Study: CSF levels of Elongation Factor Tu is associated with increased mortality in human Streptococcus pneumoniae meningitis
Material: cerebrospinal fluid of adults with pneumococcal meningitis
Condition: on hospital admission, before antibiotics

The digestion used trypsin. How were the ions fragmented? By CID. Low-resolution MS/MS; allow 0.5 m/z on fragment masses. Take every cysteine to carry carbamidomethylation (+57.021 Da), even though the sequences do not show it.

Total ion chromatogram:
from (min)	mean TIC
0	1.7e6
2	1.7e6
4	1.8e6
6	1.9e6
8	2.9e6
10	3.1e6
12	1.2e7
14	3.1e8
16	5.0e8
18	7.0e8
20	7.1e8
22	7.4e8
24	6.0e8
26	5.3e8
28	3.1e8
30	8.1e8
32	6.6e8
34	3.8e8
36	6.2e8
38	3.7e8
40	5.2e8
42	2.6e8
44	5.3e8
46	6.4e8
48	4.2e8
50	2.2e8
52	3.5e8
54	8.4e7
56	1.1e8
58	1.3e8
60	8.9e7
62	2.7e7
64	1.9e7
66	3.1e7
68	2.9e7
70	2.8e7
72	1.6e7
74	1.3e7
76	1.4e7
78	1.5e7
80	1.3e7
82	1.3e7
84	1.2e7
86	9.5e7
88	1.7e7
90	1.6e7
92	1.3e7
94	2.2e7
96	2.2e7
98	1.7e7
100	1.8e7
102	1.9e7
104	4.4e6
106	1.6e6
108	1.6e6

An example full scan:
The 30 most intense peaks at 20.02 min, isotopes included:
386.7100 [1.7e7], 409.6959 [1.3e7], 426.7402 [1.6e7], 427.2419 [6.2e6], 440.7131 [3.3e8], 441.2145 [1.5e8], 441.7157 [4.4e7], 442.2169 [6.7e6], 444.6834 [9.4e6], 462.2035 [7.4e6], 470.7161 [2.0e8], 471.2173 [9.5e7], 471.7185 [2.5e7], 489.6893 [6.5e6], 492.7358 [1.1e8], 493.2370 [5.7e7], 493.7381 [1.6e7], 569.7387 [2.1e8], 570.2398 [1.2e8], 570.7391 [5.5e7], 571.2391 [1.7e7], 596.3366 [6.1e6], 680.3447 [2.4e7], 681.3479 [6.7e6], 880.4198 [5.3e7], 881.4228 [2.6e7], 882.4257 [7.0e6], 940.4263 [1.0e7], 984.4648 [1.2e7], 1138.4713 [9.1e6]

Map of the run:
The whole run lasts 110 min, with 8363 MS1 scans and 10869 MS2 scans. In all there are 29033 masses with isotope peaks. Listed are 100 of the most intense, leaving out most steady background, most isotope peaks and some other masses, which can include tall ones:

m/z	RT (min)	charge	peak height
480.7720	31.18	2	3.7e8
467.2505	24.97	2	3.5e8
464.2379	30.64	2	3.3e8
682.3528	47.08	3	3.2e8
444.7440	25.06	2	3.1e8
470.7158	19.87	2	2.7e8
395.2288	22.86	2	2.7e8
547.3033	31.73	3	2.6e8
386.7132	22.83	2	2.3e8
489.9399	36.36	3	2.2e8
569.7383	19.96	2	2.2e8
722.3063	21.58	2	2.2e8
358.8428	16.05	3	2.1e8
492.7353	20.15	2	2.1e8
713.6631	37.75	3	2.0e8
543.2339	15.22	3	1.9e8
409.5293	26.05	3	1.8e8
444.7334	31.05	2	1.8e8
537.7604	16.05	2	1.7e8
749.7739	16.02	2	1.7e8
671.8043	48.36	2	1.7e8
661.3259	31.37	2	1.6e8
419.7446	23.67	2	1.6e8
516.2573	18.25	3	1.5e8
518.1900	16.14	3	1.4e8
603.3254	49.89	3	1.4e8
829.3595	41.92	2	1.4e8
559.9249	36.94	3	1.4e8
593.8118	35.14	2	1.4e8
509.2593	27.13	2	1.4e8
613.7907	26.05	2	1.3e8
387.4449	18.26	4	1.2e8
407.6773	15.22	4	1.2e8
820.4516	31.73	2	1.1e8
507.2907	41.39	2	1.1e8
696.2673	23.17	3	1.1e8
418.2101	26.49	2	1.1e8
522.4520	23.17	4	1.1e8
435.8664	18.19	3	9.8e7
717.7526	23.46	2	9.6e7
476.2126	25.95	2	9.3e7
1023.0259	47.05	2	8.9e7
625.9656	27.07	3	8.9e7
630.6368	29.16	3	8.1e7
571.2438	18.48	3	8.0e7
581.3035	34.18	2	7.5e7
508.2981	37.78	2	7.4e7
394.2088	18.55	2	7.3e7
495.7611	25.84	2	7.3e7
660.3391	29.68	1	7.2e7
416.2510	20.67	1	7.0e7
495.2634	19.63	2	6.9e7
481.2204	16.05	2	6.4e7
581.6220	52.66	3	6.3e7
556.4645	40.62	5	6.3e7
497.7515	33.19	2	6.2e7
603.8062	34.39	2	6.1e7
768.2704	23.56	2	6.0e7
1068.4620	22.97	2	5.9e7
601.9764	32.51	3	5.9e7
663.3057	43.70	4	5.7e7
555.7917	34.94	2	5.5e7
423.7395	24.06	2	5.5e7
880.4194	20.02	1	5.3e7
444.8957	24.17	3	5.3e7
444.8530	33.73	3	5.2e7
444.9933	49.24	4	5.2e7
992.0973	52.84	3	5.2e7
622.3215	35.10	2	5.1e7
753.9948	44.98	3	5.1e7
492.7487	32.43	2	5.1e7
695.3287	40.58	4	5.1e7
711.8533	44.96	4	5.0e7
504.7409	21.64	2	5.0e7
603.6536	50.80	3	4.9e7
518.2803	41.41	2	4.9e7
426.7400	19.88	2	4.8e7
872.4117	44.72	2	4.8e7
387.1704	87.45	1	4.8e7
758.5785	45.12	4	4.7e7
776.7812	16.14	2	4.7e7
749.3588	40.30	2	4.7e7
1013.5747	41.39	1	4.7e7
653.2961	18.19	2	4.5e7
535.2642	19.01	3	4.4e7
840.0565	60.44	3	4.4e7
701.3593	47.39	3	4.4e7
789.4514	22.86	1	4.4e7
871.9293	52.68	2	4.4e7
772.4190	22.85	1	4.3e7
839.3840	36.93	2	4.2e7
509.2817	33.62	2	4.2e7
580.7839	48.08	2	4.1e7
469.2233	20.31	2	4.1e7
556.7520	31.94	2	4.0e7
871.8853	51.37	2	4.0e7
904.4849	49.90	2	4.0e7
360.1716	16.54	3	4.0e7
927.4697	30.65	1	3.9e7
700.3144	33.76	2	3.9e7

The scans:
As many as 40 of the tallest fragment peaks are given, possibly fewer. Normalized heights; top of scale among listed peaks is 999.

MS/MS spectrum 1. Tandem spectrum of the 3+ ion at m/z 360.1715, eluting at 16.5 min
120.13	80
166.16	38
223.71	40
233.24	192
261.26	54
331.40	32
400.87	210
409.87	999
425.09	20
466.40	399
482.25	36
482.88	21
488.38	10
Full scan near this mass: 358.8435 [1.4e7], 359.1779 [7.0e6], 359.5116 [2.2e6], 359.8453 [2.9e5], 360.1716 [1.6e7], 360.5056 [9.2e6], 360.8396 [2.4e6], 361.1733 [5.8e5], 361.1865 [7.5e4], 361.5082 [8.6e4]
Proposed peptide: FLENEDRR - 99%
From: Alpha-1-antitrypsin (SERPINA1, P01009)
Peaks accounted for: 120.13 immonium F | 166.16 y2²⁺ | 223.71 y3²⁺ | 233.24 a2 | 261.26 b2 | 331.40 y2 | 400.87 y6-H2O²⁺ | 409.87 y6²⁺ | 466.40 y7²⁺

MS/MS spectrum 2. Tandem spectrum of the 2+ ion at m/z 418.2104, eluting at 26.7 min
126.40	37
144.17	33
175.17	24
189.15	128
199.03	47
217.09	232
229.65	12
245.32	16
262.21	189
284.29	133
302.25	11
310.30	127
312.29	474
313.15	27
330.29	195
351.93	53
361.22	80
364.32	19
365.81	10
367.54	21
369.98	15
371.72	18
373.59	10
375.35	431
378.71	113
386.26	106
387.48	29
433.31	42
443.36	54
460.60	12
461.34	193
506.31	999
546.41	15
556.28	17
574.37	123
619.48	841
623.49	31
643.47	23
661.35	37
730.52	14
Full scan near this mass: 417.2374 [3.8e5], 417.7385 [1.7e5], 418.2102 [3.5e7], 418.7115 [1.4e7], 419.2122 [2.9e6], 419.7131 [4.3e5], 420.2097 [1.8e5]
Proposed peptide: DTLMISR - 99%
From: Immunoglobulin gamma-1 heavy chain (P0DOX5) (or a close relative)
Peaks accounted for: 175.17 y1 | 189.15 a2 | 199.03 b2-H2O | 217.09 b2 | 262.21 y2 | 302.25 a3 | 310.30 y5²⁺ | 312.29 b3-H2O | 330.29 b3 | 351.93 y6-H2O²⁺ | 375.35 y3 | 433.31 a4 | 443.36 b4-H2O | 461.34 b4 | 506.31 y4 | 574.37 b5 | 619.48 y5 | 643.47 b6-H2O | 661.35 b6

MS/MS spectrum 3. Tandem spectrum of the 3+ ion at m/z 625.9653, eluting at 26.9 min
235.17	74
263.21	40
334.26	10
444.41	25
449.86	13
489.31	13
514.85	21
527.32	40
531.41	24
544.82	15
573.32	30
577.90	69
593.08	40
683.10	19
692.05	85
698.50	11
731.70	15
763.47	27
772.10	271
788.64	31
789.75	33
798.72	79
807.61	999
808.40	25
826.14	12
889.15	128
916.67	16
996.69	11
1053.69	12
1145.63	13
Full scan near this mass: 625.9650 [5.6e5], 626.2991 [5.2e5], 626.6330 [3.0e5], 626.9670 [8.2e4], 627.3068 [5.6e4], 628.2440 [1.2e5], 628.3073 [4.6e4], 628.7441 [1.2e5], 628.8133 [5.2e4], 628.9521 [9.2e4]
Proposed peptide: VYACEVTHQGLSSPVTK - 99%
From: Immunoglobulin kappa light chain (P0DOX7) (or a close relative)
Peaks accounted for: 235.17 a2 | 263.21 b2 | 334.26 b3 | 444.41 y4 | 527.32 y10²⁺ | 531.41 y5 | 573.32 b10²⁺ | 577.90 y11²⁺ | 593.08 y16³⁺ | 692.05 y13²⁺ | 772.10 y14²⁺ | 788.64 y8 | 798.72 y15-H2O²⁺ | 807.61 y15²⁺ | 889.15 y16²⁺ | 916.67 y9 | 1053.69 y10 | 1145.63 b10

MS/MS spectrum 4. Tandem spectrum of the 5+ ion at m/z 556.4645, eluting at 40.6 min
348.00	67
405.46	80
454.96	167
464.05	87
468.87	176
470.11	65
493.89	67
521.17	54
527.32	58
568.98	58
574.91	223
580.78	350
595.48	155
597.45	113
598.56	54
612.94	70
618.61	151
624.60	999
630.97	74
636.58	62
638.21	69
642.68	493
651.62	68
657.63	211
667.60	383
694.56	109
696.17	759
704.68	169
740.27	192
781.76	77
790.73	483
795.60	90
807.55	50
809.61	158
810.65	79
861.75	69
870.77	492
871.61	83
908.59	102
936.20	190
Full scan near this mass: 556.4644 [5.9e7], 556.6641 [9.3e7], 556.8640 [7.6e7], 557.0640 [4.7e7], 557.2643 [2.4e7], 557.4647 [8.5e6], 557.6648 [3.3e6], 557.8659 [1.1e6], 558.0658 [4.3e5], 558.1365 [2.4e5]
Proposed peptide: LVRPEVDVMCTAFHDNEETFLKK - 90%
From: Albumin (ALB, P02768)
Peaks accounted for: 348.00 b6²⁺ | 405.46 b7²⁺ | 454.96 b8²⁺ | 493.89 y12³⁺ | 580.78 y14³⁺ | 595.48 b5 | 618.61 y5-H2O or y15-H2O³⁺ | 624.60 y15³⁺ | 630.97 y10²⁺ | 636.58 y5 | 657.63 y16³⁺ | 694.56 b6 | 704.68 y11²⁺ | 740.27 y12²⁺ | 790.73 y13²⁺ | 809.61 b7 | 810.65 b7 iso1 | 870.77 y14²⁺ | 908.59 b8 | 936.20 y15²⁺

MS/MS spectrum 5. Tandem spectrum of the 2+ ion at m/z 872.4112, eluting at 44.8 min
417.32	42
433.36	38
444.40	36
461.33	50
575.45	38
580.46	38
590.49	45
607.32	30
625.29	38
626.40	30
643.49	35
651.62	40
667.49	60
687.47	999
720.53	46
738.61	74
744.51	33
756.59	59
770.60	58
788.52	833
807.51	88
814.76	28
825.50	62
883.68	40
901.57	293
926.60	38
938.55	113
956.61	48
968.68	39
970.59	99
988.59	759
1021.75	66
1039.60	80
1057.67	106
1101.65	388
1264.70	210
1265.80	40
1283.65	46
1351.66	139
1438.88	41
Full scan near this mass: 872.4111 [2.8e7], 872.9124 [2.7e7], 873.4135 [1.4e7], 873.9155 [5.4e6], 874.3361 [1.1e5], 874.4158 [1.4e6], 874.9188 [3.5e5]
Proposed peptide: YAASSYLSLTPEQWK - 99%
From: Immunoglobulin lambda-1 light chain (P0DOX8) (or a close relative)
Peaks accounted for: 444.40 y3-NH3 | 461.33 y3 | 590.49 y4 | 625.29 b6-H2O | 643.49 b6 | 667.49 y11-H2O²⁺ | 687.47 y5 | 756.59 b7 | 770.60 y6-H2O | 788.52 y6 | 825.50 b8-H2O | 883.68 y7-H2O | 901.57 y7 | 938.55 b9-H2O | 956.61 b9 | 970.59 y8-H2O | 988.59 y8 | 1039.60 b10-H2O | 1057.67 b10 | 1101.65 y9 | 1264.70 y10 | 1283.65 b12 | 1351.66 y11 | 1438.88 y12

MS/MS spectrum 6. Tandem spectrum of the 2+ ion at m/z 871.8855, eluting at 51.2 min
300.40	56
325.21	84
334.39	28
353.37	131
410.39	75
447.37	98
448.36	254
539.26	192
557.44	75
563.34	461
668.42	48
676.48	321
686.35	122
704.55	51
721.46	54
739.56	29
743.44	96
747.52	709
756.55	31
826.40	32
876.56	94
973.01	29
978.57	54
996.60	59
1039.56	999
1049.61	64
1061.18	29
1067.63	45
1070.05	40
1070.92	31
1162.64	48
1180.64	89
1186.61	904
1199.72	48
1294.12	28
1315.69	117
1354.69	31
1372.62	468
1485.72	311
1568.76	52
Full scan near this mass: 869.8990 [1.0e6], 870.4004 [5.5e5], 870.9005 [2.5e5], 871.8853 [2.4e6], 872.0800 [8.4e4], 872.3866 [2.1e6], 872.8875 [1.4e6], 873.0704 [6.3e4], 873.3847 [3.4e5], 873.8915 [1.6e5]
Proposed peptide: EQLGEFYEALDCLR - 99%
From: Alpha-1-acid glycoprotein 1 (ORM1, P02763)
Peaks accounted for: 353.37 b3-H2O | 410.39 b4-H2O | 448.36 y3 | 539.26 b5-H2O | 557.44 b5 | 563.34 y4 | 676.48 y5 | 686.35 b6-H2O | 704.55 b6 | 743.44 y12²⁺ | 747.52 y6 | 876.56 y7 | 978.57 b8-H2O | 996.60 b8 | 1039.56 y8 | 1049.61 b9-H2O | 1067.63 b9 | 1162.64 b10-H2O | 1180.64 b10 | 1186.61 y9 | 1315.69 y10 | 1354.69 y11-H2O | 1372.62 y11 | 1485.72 y12 | 1568.76 b13

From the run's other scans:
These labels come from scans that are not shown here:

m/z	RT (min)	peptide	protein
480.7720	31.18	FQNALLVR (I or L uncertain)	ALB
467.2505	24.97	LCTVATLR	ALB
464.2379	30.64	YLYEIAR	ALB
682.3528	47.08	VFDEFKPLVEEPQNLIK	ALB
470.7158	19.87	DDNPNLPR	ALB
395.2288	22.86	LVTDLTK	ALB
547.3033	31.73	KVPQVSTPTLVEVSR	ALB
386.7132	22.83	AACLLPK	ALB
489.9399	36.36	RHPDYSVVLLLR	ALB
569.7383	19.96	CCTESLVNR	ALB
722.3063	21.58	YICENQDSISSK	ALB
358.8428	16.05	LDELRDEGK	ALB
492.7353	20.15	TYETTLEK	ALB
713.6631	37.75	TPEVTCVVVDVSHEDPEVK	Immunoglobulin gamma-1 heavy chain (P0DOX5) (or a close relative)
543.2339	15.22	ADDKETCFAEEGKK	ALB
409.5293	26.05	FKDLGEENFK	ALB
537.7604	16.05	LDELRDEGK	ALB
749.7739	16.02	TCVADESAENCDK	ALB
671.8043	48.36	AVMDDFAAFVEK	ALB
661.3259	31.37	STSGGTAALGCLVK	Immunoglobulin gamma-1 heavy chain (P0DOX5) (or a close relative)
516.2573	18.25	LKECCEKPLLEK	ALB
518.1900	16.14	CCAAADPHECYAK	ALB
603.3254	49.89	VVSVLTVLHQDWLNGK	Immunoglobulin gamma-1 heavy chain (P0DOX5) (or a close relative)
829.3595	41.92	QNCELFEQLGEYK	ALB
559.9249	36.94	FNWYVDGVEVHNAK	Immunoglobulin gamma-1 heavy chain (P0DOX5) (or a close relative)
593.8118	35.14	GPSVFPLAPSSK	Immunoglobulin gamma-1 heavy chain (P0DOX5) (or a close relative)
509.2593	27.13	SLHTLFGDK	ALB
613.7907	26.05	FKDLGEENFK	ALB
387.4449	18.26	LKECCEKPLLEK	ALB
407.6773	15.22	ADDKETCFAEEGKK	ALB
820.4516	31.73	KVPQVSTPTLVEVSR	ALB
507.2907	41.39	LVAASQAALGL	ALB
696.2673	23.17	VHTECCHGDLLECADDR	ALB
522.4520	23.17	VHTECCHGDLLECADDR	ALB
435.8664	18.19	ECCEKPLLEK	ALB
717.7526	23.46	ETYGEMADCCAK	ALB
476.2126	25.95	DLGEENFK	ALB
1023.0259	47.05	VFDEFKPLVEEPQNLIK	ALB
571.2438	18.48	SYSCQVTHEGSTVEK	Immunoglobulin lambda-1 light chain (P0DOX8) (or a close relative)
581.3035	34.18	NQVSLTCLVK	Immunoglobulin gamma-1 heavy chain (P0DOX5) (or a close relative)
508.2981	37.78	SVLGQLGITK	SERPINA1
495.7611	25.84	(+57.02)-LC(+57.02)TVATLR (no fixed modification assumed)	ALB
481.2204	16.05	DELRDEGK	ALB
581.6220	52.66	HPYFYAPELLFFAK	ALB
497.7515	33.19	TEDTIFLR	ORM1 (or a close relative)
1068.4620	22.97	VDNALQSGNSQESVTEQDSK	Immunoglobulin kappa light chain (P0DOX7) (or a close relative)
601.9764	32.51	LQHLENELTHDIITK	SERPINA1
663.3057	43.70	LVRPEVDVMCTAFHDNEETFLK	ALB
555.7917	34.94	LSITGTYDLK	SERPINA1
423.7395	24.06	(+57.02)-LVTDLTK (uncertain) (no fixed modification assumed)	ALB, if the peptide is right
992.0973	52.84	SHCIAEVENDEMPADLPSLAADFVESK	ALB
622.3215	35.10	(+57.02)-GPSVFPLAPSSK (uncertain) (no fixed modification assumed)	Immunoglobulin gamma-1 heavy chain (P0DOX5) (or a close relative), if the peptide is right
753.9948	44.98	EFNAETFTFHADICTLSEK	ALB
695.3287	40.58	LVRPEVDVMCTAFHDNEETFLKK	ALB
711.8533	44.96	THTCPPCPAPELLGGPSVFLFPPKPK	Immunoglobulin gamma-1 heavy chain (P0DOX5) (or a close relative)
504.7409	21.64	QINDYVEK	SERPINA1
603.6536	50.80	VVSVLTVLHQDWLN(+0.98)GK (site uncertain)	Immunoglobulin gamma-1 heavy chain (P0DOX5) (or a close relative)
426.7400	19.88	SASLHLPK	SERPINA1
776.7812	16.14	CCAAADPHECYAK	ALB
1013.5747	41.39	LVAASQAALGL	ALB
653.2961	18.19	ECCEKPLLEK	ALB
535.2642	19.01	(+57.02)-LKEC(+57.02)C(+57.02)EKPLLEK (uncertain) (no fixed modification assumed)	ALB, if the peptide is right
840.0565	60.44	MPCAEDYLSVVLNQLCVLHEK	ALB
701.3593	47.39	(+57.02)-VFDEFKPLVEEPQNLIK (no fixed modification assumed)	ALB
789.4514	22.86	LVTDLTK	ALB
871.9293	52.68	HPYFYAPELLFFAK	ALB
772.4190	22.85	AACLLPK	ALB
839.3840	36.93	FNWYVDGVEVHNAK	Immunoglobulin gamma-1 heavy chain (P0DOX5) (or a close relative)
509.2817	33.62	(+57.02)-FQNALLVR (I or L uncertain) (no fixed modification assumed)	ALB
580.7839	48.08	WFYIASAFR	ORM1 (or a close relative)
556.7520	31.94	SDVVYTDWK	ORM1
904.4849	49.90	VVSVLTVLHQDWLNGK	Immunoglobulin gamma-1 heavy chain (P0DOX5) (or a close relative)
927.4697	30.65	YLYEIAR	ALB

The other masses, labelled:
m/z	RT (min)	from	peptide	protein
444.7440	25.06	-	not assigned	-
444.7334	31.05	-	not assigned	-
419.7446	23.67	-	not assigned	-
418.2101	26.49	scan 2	DTLMISR	Immunoglobulin gamma-1 heavy chain (P0DOX5) (or a close relative)
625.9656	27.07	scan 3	VYACEVTHQGLSSPVTK	Immunoglobulin kappa light chain (P0DOX7) (or a close relative)
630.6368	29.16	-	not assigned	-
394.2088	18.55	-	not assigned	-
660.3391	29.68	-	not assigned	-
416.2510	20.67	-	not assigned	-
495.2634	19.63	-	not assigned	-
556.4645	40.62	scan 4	LVRPEVDVMCTAFHDNEETFLKK	ALB
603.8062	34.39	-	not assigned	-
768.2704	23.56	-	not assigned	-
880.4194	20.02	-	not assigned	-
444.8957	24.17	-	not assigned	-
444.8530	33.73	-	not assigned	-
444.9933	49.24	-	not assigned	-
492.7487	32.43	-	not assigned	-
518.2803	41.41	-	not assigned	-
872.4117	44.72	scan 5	YAASSYLSLTPEQWK	Immunoglobulin lambda-1 light chain (P0DOX8) (or a close relative)
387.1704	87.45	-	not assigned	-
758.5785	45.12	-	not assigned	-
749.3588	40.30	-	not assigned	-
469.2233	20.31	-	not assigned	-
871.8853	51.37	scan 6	EQLGEFYEALDCLR	ORM1
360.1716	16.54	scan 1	FLENEDRR	SERPINA1
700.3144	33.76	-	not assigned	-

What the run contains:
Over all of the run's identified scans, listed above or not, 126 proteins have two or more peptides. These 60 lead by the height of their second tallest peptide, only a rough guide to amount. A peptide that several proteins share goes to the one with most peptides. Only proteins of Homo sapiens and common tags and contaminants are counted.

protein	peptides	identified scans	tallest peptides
Albumin (ALB, P02768)	111	968	4.1e8 3.7e8 3.5e8
Immunoglobulin gamma-1 heavy chain (P0DOX5)	35	227	2.0e8 1.6e8 1.4e8
Alpha-1-antitrypsin (SERPINA1, P01009)	44	236	7.4e7 5.9e7 5.5e7
Immunoglobulin kappa light chain (P0DOX7)	13	192	8.9e7 5.9e7 3.5e7
Immunoglobulin lambda-1 light chain (P0DOX8) (or a close relative)	14	62	8.0e7 4.8e7 7.4e6
Alpha-1-acid glycoprotein 1 (ORM1, P02763)	15	63	6.2e7 4.1e7 4.0e7
Hemoglobin subunit beta (HBB, P68871)	15	53	3.3e7 3.0e7 3.0e7
Serotransferrin (TF, P02787)	54	186	2.6e7 2.5e7 2.5e7
Immunoglobulin alpha-2 heavy chain (P0DOX2)	14	29	2.4e7 2.1e7 1.5e7
Immunoglobulin heavy constant gamma 3 (IGHG3, P01860)	7	36	2.0e7 1.9e7 1.4e7
Hemoglobin subunit alpha (HBA1, P69905)	9	28	2.4e7 1.6e7 8.5e6
Immunoglobulin heavy constant mu (IGHM, P01871)	20	72	1.5e7 1.5e7 1.5e7
Haptoglobin (HP, P00738)	31	71	1.4e7 1.2e7 9.7e6
Apolipoprotein A-I (APOA1, P02647)	25	47	1.4e7 1.2e7 9.1e6
Alpha-1-antichymotrypsin (SERPINA3, P01011)	23	44	1.5e7 1.2e7 1.0e7
Immunoglobulin heavy constant alpha 1 (IGHA1, P01876)	8	28	1.9e7 1.0e7 9.6e6
Immunoglobulin kappa variable 3-20 (IGKV3-20, P01619)	8	17	1.5e7 9.8e6 7.2e6
Apolipoprotein D (APOD, P05090)	7	17	1.2e7 9.3e6 6.1e6
Alpha-1-acid glycoprotein 2 (ORM2, P19652)	6	20	2.2e7 8.6e6 3.8e6
Beta-2-microglobulin (B2M, P61769)	4	14	9.0e6 8.6e6 4.7e6
Hemopexin (HPX, P02790)	22	57	8.8e6 8.2e6 8.1e6
Vitamin D-binding protein (GC, P02774)	22	56	7.1e6 6.5e6 6.1e6
Alpha-2-HS-glycoprotein (AHSG, P02765)	10	19	7.8e6 4.8e6 3.5e6
Alpha-2-macroglobulin (A2M, P01023)	60	107	5.2e6 4.6e6 3.9e6
Immunoglobulin lambda constant 2 (IGLC2, P0DOY2) (or a close relative)	2	23	8.2e6 4.6e6
Ceruloplasmin (CP, P00450)	32	64	4.4e6 4.4e6 4.1e6
Plasma protease C1 inhibitor (SERPING1, P05155)	15	28	6.7e6 4.4e6 3.4e6
Apolipoprotein A-II (APOA2, P02652)	5	17	5.4e6 4.4e6 3.0e6
Actin, cytoplasmic 2 (ACTG1, P63261) (or a close relative)	11	19	4.1e6 3.9e6 3.3e6
Antithrombin-III (SERPINC1, P01008)	25	41	4.5e6 3.8e6 3.6e6
Immunoglobulin heavy variable 4-34 (IGHV4-34, P06331)	5	11	1.8e7 3.8e6 1.9e6
Fibrinogen gamma chain (FGG, P02679)	14	26	5.3e6 3.7e6 2.9e6
Immunoglobulin lambda variable 3-25 (IGLV3-25, P01717)	3	6	3.7e6 3.6e6 8.0e5
Immunoglobulin heavy variable 3-7 (IGHV3-7, P01780)	3	4	5.7e6 3.6e6 3.0e6
Complement C3 (C3, P01024)	68	111	3.8e6 3.5e6 3.1e6
Fibrinogen alpha chain (FGA, P02671)	19	24	4.2e6 3.5e6 2.3e6
Alpha-1B-glycoprotein (A1BG, P04217)	12	18	4.7e6 3.4e6 3.0e6
Immunoglobulin kappa variable 3D-11 (IGKV3D-11, A0A0A0MRZ8) (or a close relative)	3	5	1.0e7 3.2e6 1.4e6
Fibrinogen beta chain (FGB, P02675)	15	21	3.8e6 2.9e6 2.7e6
Complement C4-B (C4B, P0C0L5)	53	76	3.5e6 2.6e6 1.9e6
Immunoglobulin heavy constant gamma 2 (IGHG2, P01859)	4	18	1.8e7 2.6e6 1.2e6
Immunoglobulin lambda variable 3-19 (IGLV3-19, P01714)	5	11	5.3e6 2.6e6 1.9e6
Immunoglobulin kappa variable 3D-15 (IGKV3D-15, A0A087WSY6) (or a close relative)	3	3	2.8e6 2.5e6 3.3e5
Apolipoprotein E (APOE, P02649)	14	18	2.9e6 2.4e6 2.1e6
Complement factor B (CFB, P00751)	24	34	2.3e6 2.2e6 1.9e6
Zinc-alpha-2-glycoprotein (AZGP1, P25311)	10	13	6.9e6 2.1e6 2.0e6
Immunoglobulin kappa variable 4-1 (IGKV4-1, P06312)	3	6	2.5e6 2.0e6 5.0e5
Immunoglobulin heavy variable 5-51 (IGHV5-51, A0A0C4DH38)	5	5	6.3e6 1.9e6 1.0e6
Kininogen-1 (KNG1, P01042)	14	17	2.7e6 1.8e6 1.8e6
Clusterin (CLU, P10909)	8	10	2.3e6 1.8e6 1.5e6
Immunoglobulin J chain (JCHAIN, P01591)	4	5	2.0e6 1.8e6 1.5e6
Beta-2-glycoprotein 1 (APOH, P02749)	11	14	2.0e6 1.7e6 1.3e6
Immunoglobulin lambda variable 3-21 (IGLV3-21, P80748)	6	9	4.3e6 1.6e6 1.2e6
Immunoglobulin heavy variable 3-64D (IGHV3-64D, A0A0J9YX35)	5	5	2.7e6 1.5e6 1.2e6
Vitronectin (VTN, P04004)	6	12	1.6e6 1.4e6 1.2e6
Complement component C9 (C9, P02748)	9	11	1.8e6 1.4e6 1.1e6
Angiotensinogen (AGT, P01019)	11	21	2.1e6 1.3e6 1.3e6
Leucine-rich alpha-2-glycoprotein (LRG1, P02750)	10	15	2.0e6 1.3e6 1.2e6
Immunoglobulin kappa variable 1-27 (IGKV1-27, A0A075B6S5)	6	9	5.8e6 1.3e6 9.0e5
Inter-alpha-trypsin inhibitor heavy chain H4 (ITIH4, Q14624)	14	17	1.2e6 1.2e6 1.1e6